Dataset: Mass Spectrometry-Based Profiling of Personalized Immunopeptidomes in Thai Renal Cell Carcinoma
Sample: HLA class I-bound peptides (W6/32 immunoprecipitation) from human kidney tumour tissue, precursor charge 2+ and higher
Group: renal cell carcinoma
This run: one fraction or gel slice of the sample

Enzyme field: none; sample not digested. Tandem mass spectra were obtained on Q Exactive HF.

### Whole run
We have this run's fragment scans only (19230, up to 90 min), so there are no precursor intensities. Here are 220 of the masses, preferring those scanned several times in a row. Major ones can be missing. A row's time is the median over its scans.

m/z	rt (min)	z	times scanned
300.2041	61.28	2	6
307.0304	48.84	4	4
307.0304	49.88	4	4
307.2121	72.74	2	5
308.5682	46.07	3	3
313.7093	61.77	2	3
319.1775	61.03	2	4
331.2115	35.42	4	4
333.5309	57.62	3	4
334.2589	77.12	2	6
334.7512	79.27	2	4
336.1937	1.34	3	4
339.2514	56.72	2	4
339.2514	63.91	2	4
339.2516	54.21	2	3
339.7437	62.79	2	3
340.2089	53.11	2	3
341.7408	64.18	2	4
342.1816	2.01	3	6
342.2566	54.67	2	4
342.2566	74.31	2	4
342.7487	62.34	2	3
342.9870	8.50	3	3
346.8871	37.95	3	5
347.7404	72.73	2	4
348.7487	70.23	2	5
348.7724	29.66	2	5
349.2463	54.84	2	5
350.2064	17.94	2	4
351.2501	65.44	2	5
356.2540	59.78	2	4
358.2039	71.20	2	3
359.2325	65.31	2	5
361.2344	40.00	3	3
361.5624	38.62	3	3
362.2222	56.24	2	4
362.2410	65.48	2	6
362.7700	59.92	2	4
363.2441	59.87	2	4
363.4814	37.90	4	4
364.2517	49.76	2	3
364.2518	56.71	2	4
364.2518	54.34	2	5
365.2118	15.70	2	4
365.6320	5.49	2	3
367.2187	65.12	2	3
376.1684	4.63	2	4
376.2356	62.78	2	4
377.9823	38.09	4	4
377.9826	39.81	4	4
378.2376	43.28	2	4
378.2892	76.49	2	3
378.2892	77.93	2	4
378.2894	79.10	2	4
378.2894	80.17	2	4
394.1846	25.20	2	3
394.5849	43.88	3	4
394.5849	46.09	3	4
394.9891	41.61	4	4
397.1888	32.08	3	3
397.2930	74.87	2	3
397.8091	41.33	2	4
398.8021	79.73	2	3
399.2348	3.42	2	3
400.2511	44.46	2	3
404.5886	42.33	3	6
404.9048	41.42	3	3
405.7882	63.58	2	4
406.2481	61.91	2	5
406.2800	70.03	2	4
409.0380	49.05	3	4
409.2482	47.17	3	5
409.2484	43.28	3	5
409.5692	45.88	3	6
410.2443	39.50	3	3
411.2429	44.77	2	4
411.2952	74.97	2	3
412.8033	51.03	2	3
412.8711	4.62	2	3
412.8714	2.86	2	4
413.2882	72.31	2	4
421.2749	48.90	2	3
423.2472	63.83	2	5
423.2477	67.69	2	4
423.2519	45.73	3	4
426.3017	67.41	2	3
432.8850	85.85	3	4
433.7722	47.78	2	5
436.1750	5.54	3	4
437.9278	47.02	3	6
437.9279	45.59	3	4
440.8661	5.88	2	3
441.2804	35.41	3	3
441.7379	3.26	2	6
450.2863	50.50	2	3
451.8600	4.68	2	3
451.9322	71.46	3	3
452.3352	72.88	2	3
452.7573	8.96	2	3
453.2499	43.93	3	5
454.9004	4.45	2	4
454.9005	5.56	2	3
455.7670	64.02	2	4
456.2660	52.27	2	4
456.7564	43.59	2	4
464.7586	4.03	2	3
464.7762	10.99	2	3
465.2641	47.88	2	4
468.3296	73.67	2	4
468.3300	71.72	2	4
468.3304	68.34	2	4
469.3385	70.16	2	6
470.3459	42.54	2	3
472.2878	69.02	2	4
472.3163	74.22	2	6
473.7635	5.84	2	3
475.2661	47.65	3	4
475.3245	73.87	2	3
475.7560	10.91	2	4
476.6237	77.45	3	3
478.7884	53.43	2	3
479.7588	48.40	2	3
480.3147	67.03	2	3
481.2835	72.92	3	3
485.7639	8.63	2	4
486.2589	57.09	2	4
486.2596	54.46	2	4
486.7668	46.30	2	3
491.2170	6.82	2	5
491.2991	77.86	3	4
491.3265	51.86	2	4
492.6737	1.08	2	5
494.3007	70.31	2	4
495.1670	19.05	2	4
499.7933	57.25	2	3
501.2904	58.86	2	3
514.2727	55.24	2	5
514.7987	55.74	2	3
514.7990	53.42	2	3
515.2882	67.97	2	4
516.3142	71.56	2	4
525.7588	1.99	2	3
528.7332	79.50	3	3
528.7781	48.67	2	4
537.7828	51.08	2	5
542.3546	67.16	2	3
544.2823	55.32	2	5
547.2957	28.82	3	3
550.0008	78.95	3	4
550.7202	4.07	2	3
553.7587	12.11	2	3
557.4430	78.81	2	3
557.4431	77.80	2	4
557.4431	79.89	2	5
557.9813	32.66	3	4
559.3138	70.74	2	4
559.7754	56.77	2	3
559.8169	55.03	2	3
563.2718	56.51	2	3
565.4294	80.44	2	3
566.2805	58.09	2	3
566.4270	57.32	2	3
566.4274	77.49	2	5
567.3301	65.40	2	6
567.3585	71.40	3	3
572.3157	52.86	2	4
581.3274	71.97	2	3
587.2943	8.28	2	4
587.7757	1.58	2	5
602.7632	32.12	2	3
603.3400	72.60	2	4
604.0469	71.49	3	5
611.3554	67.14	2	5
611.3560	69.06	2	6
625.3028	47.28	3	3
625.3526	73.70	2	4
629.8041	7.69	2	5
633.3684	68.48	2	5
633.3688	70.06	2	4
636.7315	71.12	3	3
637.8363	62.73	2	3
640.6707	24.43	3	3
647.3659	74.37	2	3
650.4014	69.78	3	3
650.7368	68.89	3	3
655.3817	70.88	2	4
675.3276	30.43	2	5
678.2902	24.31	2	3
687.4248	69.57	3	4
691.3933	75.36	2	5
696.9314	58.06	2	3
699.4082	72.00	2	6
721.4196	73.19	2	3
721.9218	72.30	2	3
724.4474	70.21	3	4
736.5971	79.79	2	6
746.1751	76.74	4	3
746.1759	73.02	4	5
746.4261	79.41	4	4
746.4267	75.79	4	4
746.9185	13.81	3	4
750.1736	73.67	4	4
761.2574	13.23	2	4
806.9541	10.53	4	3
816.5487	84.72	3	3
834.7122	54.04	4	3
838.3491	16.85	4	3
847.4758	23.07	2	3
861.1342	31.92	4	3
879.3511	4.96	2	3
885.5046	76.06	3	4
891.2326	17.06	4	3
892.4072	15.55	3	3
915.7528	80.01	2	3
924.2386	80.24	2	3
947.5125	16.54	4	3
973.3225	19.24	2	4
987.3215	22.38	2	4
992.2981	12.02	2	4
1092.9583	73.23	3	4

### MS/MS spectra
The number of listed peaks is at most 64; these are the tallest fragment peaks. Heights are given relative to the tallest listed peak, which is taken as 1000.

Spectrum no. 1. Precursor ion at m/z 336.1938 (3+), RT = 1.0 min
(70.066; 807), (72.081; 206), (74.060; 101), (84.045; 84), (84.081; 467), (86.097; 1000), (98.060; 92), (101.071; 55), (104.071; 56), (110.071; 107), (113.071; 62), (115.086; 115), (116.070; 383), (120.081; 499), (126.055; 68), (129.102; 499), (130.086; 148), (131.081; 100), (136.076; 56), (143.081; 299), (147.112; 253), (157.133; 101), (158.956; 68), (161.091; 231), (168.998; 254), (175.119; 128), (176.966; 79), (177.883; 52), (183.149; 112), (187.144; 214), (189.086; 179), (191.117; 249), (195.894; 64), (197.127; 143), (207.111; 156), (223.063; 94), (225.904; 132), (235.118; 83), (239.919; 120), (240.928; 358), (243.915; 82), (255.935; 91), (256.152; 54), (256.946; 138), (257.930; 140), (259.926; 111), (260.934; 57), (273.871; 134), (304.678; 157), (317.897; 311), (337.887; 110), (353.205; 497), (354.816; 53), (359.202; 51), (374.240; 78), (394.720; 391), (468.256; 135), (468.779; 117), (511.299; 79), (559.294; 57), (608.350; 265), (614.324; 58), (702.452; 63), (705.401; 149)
What each peak is: y1 at 147.112, y1^2 at 74.060, y3 at 374.240, y4 at 511.299, y4^2 at 256.152, y5 at 608.350, y5^2 at 304.678, y6 at 705.401, y6^2 at 353.205, b2 at 189.086, y1-H2O at 129.102, y1-NH3 at 130.086, a2 at 161.091, internal PPHVQ at 559.294, immonium P at 70.066, immonium V at 72.081, immonium Q-NH3 at 84.045, immonium K-NH3 at 84.081, immonium L/I at 86.097, immonium Q at 101.071, immonium H at 110.071
Candidate sequences:
  STIPPHVQK, near certain
Protein: TGF-beta receptor type-2 (TGFBR2, P37173)

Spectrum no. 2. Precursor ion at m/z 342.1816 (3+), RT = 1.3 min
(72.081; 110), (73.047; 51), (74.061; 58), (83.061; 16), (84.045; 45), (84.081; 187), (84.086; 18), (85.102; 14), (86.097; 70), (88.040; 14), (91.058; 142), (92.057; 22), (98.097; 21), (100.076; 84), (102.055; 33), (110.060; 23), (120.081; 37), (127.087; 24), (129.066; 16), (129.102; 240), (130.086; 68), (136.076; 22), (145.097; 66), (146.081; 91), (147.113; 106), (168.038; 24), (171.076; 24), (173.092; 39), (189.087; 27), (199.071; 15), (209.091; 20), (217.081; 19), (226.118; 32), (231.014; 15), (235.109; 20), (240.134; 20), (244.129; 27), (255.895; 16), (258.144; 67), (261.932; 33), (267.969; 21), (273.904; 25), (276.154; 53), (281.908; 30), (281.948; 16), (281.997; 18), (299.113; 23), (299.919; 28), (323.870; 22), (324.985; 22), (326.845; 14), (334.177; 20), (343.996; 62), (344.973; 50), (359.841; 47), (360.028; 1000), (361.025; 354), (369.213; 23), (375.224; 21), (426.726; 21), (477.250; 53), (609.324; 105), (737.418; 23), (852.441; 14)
What each peak is: y1 at 147.113, y1^2 at 74.061, y2 at 276.154, y3 at 375.224, y5 at 609.324, y6 at 737.418, y6^2 at 369.213, y7 at 852.441, y7^2 at 426.726, y8^2 at 477.250, b2 at 173.092, y1-H2O at 129.102, y1-NH3 at 130.086, y2-H2O at 258.144, a2 at 145.097, internal SFV at 334.177, immonium V at 72.081, immonium E-H2O at 84.045, immonium K-NH3 at 84.081, immonium D at 88.040, immonium E at 102.055, immonium F at 120.081
Candidate sequences:
  ATDKSFVEK, near certain
Protein: Myosin-9 (MYH9, P35579) (or a close relative)

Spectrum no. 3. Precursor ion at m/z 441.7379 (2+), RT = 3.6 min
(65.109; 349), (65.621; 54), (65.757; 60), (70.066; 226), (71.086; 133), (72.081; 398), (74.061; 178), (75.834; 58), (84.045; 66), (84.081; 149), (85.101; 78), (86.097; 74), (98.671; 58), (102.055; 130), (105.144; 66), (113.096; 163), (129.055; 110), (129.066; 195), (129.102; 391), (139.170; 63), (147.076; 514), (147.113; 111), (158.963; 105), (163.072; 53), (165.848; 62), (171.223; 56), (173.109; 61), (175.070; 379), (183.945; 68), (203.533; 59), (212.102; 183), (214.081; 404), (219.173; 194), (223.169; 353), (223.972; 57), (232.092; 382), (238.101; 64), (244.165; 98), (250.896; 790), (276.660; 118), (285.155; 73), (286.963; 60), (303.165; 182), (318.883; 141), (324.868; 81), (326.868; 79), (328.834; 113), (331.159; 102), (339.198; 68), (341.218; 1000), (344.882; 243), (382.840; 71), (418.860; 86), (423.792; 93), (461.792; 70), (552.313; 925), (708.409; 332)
What each peak is: y1 at 147.113, y2 at 244.165, y3 at 341.218, y5 at 552.313, y5^2 at 276.660, y7 at 708.409, b2 at 175.070, b3 at 232.092, b4 at 331.159, y1-H2O at 129.102, b3-H2O at 214.081, a2 at 147.076, a4 at 303.165, internal PN at 212.102, immonium P at 70.066, immonium V at 72.081, immonium K-NH3 at 84.081
Candidate sequences:
  SSGVPNPPK, near certain
Protein: General transcription factor 3C polypeptide 2 (GTF3C2, Q8WUA4)

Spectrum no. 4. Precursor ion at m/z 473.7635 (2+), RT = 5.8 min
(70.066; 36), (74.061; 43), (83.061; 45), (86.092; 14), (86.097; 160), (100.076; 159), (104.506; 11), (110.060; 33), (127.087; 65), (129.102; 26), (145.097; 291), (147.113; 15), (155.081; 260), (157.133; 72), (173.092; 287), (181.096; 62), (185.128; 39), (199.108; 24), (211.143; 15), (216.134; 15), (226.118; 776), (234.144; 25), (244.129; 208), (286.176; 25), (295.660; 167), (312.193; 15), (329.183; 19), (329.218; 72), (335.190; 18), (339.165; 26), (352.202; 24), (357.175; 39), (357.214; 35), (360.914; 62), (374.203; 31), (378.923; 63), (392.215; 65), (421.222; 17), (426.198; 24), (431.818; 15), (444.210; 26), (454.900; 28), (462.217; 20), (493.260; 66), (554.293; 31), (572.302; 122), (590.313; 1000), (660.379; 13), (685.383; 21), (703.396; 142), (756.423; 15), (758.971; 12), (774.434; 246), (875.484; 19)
What each peak is: y1 at 147.113, y2 at 234.144, y3 at 335.190, y4 at 392.215, y5 at 493.260, y6 at 590.313, y6^2 at 295.660, y7 at 703.396, y7^2 at 352.202, y8 at 774.434, y9 at 875.484, b2 at 173.092, b3 at 244.129, b4 at 357.214, y1-H2O at 129.102, y4-H2O at 374.203, y6-H2O at 572.302, y7-H2O at 685.383, y8-H2O at 756.423, b2-H2O at 155.081, b3-H2O at 226.118, a2 at 145.097, a3 at 216.134, a4 at 329.218, internal AL-CO at 157.133, internal PT-H2O at 181.096, internal AL at 185.128, internal PT at 199.108, internal LP at 211.143, internal TAL at 286.176, internal LPT at 312.193, internal PTGT at 357.175, internal PTGTS at 444.210, immonium P at 70.066, immonium T at 74.061, immonium L/I at 86.097
Candidate sequences:
  ATALPTGTSK, near certain
Protein: E3 ubiquitin-protein ligase SIAH1 (SIAH1, Q8IUQ4)

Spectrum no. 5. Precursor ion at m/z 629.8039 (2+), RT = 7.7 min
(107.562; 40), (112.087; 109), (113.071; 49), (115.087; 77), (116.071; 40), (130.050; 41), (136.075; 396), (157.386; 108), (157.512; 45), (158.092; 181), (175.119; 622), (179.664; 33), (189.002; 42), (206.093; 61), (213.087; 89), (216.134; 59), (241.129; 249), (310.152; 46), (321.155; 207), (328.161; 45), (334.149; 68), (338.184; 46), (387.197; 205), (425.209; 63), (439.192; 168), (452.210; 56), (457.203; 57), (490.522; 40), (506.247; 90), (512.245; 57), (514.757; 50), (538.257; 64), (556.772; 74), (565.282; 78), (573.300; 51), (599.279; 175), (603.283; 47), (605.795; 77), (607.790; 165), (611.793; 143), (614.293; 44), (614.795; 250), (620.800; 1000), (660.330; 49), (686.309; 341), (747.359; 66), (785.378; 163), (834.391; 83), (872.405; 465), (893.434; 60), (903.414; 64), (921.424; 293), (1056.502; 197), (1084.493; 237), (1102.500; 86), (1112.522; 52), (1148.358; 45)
What each peak is: y1 at 175.119, y2 at 338.184, y3 at 425.209, y4 at 512.245, y5 at 599.279, y6 at 686.309, y7 at 785.378, y8 at 872.405, y9^2 at 514.757, y10^2 at 565.282, b1 at 130.050, b3 at 387.197, b5 at 573.300, b6 at 660.330, b7 at 747.359, b8 at 834.391, b9 at 921.424, b10 at 1084.493, y1-NH3 at 158.092, y2-NH3 at 321.155, y9-NH3^2 at 506.247, y10-NH3 at 1112.522, y10-NH3^2 at 556.772, b2-H2O at 213.087, b4-NH3 at 457.203, b9-H2O at 903.414, b9-H2O^2 at 452.210, a9 at 893.434, parent-H2O^2 at 620.800, immonium R-NH3 at 112.087, immonium Y at 136.075
Candidate sequences:
  (+42.01)-STRSVSSSSYR, near certain
Protein: Vimentin (VIM, P08670)

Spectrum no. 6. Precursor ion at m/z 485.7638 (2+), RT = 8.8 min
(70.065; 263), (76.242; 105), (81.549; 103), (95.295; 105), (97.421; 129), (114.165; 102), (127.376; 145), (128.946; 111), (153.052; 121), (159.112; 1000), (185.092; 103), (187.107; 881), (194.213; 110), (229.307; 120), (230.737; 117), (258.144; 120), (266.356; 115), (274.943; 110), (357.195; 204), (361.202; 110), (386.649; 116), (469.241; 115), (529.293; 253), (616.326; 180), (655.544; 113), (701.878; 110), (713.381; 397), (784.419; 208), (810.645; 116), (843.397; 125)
What each peak is: y3 at 361.202, y5 at 529.293, y6 at 616.326, y7 at 713.381, y7^2 at 357.195, y8 at 784.419, b2 at 187.107, b3 at 258.144, a2 at 159.112, internal PS at 185.092, immonium P at 70.065
Candidate sequences:
  SVAPSPAVDK, near certain
Protein: Lysine-specific demethylase 5C (KDM5C, P41229)

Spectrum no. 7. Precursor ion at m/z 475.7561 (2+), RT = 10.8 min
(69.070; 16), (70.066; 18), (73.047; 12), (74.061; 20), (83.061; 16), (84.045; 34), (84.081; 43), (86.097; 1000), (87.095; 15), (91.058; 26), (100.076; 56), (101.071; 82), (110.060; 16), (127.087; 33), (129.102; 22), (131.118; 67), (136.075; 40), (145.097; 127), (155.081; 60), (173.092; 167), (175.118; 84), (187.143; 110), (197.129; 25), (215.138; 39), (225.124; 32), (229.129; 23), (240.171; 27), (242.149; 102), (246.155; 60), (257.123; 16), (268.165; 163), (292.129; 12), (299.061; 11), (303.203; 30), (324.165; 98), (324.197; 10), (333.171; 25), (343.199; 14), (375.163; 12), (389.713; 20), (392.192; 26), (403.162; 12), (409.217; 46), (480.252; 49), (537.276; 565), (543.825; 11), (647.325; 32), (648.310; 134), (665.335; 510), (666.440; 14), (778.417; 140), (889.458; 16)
What each peak is: y1 at 175.118, y2 at 246.155, y3 at 409.217, y4 at 480.252, y5 at 537.276, y6 at 665.335, y6^2 at 333.171, y7 at 778.417, y7^2 at 389.713, b2 at 173.092, y2-NH3 at 229.129, y3-NH3 at 392.192, y6-NH3 at 648.310, b2-H2O at 155.081, b3-H2O at 268.165, a2 at 145.097, internal TI-CO at 187.143, internal TI-H2O at 197.129, internal TI at 215.138, internal IQ at 242.149, internal QGA at 257.123, internal GAY at 292.129, internal TIQ at 343.199, immonium T at 74.061, immonium Q-NH3 at 84.045, immonium L/I at 86.097, immonium Q at 101.071, immonium Y at 136.075
Candidate sequences:
  ATIQGAYAR, near certain
Protein: Major facilitator superfamily domain-containing protein 10 (MFSD10, Q14728)

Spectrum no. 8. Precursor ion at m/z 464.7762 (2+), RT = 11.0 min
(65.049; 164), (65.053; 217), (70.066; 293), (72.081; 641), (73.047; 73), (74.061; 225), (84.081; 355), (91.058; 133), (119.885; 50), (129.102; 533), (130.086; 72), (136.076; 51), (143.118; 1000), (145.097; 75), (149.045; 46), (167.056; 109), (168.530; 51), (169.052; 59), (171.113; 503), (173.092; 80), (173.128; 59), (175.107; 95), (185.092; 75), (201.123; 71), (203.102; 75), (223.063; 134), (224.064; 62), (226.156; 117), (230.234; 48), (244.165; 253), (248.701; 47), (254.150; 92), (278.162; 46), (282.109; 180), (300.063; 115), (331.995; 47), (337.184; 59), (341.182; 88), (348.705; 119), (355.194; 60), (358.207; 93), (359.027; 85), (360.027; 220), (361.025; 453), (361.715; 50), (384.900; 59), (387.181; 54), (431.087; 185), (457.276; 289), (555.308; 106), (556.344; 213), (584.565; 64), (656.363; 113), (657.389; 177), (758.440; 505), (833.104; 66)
What each peak is: y2 at 244.165, y3 at 358.207, y4 at 457.276, y5 at 556.344, y6 at 657.389, y7 at 758.440, b2 at 171.113, y1-H2O at 129.102, y1-NH3 at 130.086, y2-H2O at 226.156, y3-NH3 at 341.182, b3-H2O at 254.150, b4-H2O at 355.194, a2 at 143.118, internal VT-CO at 173.128, internal TT-CO at 175.107, internal TT-H2O at 185.092, internal VT at 201.123, internal TT at 203.102, immonium P at 70.066, immonium V at 72.081, immonium T at 74.061, immonium K-NH3 at 84.081
Candidate sequences:
  AVTTVVNPK, near certain
Protein: Integrin beta-1 (ITGB1, P05556)

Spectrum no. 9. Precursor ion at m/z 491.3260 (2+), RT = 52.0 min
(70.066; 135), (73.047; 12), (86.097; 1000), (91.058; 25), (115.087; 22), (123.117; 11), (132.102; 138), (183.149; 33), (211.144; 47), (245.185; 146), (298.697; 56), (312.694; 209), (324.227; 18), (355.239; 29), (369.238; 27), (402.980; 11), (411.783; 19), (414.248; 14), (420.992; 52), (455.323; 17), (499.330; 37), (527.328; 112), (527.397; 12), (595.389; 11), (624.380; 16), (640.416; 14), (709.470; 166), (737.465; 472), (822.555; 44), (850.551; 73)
What each peak is: y1 at 132.102, y2 at 245.185, y4 at 455.323, b4 at 414.248, b5 at 527.328, b6 at 624.380, b6^2 at 312.694, b7 at 737.465, b7^2 at 369.238, b8 at 850.551, a5 at 499.330, a7 at 709.470, a8 at 822.555, internal LP-CO at 183.149, internal LP at 211.144, internal LPL at 324.227, immonium P at 70.066, immonium L/I at 86.097
Candidate sequences:
  SRLGLPLLL, very likely
Protein: tRNA-splicing endonuclease subunit Sen34 (TSEN34, Q9BSV6)

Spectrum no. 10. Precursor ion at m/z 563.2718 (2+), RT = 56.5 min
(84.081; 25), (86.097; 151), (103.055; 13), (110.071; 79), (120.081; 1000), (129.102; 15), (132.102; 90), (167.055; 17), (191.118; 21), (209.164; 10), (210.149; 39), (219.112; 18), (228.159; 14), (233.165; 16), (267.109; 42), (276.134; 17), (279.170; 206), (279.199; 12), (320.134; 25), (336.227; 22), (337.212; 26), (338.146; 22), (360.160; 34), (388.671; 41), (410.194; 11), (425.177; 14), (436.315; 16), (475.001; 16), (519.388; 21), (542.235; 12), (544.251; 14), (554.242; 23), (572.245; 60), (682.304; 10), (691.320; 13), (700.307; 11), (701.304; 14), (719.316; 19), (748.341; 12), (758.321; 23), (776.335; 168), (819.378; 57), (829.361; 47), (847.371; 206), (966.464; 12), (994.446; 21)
What each peak is: y1 at 132.102, y2 at 279.170, b2 at 267.109, b3 at 338.146, b4 at 425.177, b5 at 572.245, b6 at 719.316, b6^2 at 360.160, b7 at 776.335, b7^2 at 388.671, b8 at 847.371, b9 at 994.446, b3-H2O at 320.134, b6-H2O at 701.304, b7-H2O at 758.321, b8-H2O at 829.361, a5 at 544.251, a6 at 691.320, a7 at 748.341, a8 at 819.378, internal AF-CO at 191.118, internal AF at 219.112, internal FGA at 276.134, immonium L/I at 86.097, immonium H at 110.071, immonium F at 120.081
Candidate sequences:
  HEASFFGAFL, near certain
Protein: Tumor necrosis factor ligand superfamily member 10 (TNFSF10, P50591)

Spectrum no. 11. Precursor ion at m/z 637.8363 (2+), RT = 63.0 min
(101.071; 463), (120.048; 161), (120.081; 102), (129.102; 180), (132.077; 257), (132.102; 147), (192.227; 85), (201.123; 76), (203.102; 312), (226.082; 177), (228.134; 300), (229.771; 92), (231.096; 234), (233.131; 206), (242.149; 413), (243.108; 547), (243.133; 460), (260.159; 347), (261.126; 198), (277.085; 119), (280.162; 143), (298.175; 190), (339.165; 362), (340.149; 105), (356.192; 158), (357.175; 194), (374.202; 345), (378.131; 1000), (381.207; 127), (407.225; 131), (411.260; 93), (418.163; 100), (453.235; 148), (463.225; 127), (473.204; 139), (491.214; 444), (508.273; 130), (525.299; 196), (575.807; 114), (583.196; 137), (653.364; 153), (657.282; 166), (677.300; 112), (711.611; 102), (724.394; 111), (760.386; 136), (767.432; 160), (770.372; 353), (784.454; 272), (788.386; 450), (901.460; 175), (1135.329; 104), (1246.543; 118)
What each peak is: y1 at 132.102, y2 at 260.159, y3 at 374.202, y7 at 784.454, b2 at 231.096, b3 at 378.131, b4 at 491.214, b7 at 788.386, b8 at 901.460, y2-H2O at 242.149, y2-NH3 at 243.133, y3-H2O at 356.192, y3-NH3 at 357.175, y7-NH3 at 767.432, b4-H2O at 473.204, b6-H2O at 657.282, b7-H2O at 770.372, a2 at 203.102, a7 at 760.386, internal SI at 201.123, internal LN at 228.134, internal M(+15.99)L-CO at 233.131, internal NQ at 243.108, internal M(+15.99)L at 261.126, internal EM(+15.99) at 277.085, internal LPS-H2O at 280.162, internal LPS at 298.175, internal LPSI at 411.260, internal PSILN at 525.299, immonium Q at 101.071
Candidate sequences:
  TEM(+15.99)LPSILNQL, near certain
Protein: Transcription factor BTF3 (BTF3, P20290)

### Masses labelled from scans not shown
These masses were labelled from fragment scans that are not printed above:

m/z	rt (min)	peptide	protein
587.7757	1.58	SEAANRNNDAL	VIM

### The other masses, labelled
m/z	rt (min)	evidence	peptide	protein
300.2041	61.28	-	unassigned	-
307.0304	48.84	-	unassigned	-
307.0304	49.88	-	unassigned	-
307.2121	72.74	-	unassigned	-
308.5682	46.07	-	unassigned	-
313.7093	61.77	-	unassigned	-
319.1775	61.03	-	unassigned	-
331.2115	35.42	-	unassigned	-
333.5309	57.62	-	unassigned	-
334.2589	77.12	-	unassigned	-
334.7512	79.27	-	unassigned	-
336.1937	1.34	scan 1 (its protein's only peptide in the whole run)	STIPPHVQK	TGFBR2 (rests on one peptide)
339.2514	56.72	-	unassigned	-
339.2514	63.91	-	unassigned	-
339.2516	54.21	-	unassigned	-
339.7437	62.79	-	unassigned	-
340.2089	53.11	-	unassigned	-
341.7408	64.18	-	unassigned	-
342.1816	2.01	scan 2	ATDKSFVEK	MYH9 (or a close relative)
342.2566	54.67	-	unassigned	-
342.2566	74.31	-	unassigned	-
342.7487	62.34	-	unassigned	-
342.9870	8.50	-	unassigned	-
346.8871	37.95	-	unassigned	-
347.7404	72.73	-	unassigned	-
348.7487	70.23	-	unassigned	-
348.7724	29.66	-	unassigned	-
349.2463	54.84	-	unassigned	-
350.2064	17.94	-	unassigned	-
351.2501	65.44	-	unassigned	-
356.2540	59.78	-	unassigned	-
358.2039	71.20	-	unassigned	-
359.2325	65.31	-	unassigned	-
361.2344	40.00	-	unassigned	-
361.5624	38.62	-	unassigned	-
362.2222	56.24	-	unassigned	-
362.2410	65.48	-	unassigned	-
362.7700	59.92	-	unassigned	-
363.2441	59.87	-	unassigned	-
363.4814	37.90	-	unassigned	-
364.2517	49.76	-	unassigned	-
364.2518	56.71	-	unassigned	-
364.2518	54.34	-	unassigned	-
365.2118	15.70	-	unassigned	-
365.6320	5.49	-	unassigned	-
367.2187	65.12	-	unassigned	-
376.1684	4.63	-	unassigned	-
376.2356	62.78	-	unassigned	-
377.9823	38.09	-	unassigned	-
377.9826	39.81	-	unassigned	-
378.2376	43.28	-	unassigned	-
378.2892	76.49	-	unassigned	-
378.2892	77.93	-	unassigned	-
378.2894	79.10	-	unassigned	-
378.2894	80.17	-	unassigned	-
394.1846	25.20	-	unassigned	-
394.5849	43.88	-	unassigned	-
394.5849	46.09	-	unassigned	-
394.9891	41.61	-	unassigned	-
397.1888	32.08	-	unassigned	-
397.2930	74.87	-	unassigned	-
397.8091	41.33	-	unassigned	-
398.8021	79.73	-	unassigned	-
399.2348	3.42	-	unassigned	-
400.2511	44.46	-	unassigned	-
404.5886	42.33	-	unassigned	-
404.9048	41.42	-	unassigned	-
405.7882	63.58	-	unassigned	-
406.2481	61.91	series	likely an ethoxylated polymer, one of a series 44.026 Da apart in neutral mass	-
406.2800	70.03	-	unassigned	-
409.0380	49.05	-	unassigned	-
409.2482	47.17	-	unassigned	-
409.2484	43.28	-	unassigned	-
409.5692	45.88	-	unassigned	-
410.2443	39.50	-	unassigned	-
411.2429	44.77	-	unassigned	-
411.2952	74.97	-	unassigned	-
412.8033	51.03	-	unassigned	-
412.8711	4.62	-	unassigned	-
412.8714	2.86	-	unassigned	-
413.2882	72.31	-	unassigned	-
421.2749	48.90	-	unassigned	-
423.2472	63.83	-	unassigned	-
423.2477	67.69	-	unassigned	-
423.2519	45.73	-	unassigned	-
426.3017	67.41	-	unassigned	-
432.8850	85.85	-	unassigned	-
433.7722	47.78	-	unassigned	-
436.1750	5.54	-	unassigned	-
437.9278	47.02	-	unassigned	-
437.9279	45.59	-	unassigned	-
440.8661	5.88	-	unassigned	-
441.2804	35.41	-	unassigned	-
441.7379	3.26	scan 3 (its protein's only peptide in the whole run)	SSGVPNPPK	GTF3C2 (rests on one peptide)
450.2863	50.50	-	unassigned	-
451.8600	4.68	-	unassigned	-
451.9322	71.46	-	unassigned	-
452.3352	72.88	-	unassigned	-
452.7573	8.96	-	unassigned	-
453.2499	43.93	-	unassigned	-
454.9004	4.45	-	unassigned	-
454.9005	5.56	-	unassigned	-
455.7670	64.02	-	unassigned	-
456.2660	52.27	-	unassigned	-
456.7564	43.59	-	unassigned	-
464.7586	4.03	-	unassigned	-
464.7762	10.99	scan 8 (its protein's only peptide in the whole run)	AVTTVVNPK	ITGB1 (rests on one peptide)
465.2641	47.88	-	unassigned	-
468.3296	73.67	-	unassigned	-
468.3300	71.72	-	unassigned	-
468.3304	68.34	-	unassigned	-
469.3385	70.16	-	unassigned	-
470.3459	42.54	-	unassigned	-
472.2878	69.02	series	likely an ethoxylated polymer, one of a series 44.026 Da apart in neutral mass	-
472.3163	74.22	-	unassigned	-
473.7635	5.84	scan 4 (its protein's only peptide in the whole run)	ATALPTGTSK	SIAH1 (rests on one peptide)
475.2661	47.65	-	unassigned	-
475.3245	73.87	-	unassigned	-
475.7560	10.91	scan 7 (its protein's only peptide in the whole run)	ATIQGAYAR	MFSD10 (rests on one peptide)
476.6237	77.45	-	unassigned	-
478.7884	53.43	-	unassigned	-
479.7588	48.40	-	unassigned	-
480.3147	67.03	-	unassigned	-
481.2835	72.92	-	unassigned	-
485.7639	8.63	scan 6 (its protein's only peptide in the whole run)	SVAPSPAVDK	KDM5C (rests on one peptide)
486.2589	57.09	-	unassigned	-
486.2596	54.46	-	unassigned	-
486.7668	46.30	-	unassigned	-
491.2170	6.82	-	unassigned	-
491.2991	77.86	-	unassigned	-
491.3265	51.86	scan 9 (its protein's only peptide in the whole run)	SRLGLPLLL	TSEN34 (rests on one peptide)
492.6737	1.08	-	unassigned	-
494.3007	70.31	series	likely an ethoxylated polymer, one of a series 44.026 Da apart in neutral mass	-
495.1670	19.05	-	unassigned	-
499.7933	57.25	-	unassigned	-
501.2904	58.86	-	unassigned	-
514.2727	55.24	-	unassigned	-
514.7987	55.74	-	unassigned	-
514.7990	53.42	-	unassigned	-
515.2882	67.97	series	likely an ethoxylated polymer, one of a series 44.026 Da apart in neutral mass	-
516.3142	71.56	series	likely an ethoxylated polymer, one of a series 44.026 Da apart in neutral mass	-
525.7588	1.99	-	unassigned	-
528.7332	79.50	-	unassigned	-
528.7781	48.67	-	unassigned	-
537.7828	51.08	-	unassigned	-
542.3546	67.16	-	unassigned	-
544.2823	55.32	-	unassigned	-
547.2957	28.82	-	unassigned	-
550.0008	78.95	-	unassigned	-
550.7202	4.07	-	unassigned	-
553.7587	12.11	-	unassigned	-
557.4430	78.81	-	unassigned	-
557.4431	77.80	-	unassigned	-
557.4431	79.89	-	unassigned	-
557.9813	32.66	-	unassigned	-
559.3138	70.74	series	likely an ethoxylated polymer, one of a series 44.026 Da apart in neutral mass	-
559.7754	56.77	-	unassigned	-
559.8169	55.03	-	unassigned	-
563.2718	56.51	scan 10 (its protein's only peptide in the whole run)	HEASFFGAFL	TNFSF10 (rests on one peptide)
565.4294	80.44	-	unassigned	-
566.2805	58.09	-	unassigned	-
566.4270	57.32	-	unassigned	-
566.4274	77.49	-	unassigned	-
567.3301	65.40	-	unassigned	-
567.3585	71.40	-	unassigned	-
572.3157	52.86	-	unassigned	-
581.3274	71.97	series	likely an ethoxylated polymer, one of a series 44.026 Da apart in neutral mass	-
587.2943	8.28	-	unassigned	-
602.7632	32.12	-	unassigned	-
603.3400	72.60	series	likely an ethoxylated polymer, one of a series 44.026 Da apart in neutral mass	-
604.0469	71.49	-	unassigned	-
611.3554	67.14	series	likely an ethoxylated polymer, one of a series 44.026 Da apart in neutral mass	-
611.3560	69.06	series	likely an ethoxylated polymer, one of a series 44.026 Da apart in neutral mass	-
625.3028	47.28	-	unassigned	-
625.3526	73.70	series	likely an ethoxylated polymer, one of a series 44.026 Da apart in neutral mass	-
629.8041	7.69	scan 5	(+42.01)-STRSVSSSSYR	VIM
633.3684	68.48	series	likely an ethoxylated polymer, one of a series 44.026 Da apart in neutral mass	-
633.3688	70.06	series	likely an ethoxylated polymer, one of a series 44.026 Da apart in neutral mass	-
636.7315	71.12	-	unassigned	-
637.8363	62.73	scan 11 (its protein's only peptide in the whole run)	TEM(+15.99)LPSILNQL	BTF3 (rests on one peptide)
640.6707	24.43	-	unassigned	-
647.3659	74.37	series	likely an ethoxylated polymer, one of a series 44.026 Da apart in neutral mass	-
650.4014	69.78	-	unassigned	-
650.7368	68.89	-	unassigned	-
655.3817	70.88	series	likely an ethoxylated polymer, one of a series 44.026 Da apart in neutral mass	-
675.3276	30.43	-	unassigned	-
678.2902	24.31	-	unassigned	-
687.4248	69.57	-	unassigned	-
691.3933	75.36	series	likely an ethoxylated polymer, one of a series 44.026 Da apart in neutral mass	-
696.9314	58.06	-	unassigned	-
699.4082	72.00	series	likely an ethoxylated polymer, one of a series 44.026 Da apart in neutral mass	-
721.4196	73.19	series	likely an ethoxylated polymer, one of a series 44.026 Da apart in neutral mass	-
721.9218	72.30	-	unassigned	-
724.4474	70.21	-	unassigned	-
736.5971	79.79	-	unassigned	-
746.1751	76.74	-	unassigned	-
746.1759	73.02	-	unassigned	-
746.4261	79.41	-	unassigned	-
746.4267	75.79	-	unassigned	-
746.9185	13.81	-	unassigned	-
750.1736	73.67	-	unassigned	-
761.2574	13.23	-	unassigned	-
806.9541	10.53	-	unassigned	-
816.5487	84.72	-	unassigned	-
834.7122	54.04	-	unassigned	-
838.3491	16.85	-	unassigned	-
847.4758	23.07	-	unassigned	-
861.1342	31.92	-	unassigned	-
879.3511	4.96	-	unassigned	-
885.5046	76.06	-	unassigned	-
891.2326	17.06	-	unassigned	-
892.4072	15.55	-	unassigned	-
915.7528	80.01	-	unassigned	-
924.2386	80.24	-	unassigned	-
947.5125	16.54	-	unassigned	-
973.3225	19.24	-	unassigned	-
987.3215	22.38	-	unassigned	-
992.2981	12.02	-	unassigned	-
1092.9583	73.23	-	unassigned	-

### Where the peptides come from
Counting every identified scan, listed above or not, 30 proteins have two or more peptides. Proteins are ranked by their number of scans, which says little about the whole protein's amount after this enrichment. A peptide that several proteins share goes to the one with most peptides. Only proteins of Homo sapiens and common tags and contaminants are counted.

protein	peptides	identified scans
Vimentin (VIM, P08670)	12	18
Fibrinogen alpha chain (FGA, P02671)	7	14
Myosin-9 (MYH9, P35579) (or a close relative)	3	11
Heterogeneous nuclear ribonucleoprotein A3 (HNRNPA3, P51991)	3	7
Keratin, type II cytoskeletal 8 (KRT8, P05787)	4	5
Nesprin-2 (SYNE2, Q8WXH0)	3	5
Thymosin beta-10 (TMSB10, P63313)	3	5
Keratin, type I cytoskeletal 18 (KRT18, P05783)	3	3
Talin-1 (TLN1, Q9Y490)	3	3
Neuroblast differentiation-associated protein AHNAK (AHNAK, Q09666)	2	3
Catenin alpha-1 (CTNNA1, P35221)	2	3
Hemoglobin subunit alpha (HBA1, P69905)	2	3
NADH dehydrogenase [ubiquinone] iron-sulfur protein 5 (NDUFS5, O43920)	2	3
Serine/arginine-rich splicing factor 5 (SRSF5, Q13243)	2	3
Splicing factor 3B subunit 3 (SF3B3, Q15393)	2	3
Heterogeneous nuclear ribonucleoproteins A2/B1 (HNRNPA2B1, P22626)	2	3
Caveolae-associated protein 2 (CAVIN2, O95810)	2	3
Nuclear pore complex protein Nup160 (NUP160, Q12769)	2	3
Clathrin heavy chain 1 (CLTC, Q00610)	2	3
Hemoglobin subunit beta (HBB, P68871)	2	3
Actin, cytoplasmic 2 (ACTG1, P63261) (or a close relative)	2	2
Septin-4 (SEPTIN4, O43236) (or a close relative)	2	2
Granule associated Rac and RHOG effector protein 1 (GARRE1, O15063)	2	2
Plectin (PLEC, Q15149)	2	2
Interferon alpha-inducible protein 27, mitochondrial (IFI27, P40305)	2	2
KN motif and ankyrin repeat domain-containing protein 2 (KANK2, Q63ZY3)	2	2
Melanoma-associated antigen D2 (MAGED2, Q9UNF1)	2	2
Phosphatidylinositol-binding clathrin assembly protein (PICALM, Q13492)	2	2
Large ribosomal subunit protein eL34 (RPL34, P49207)	2	2
Zinc finger MYM-type protein 4 (ZMYM4, Q5VZL5)	2	2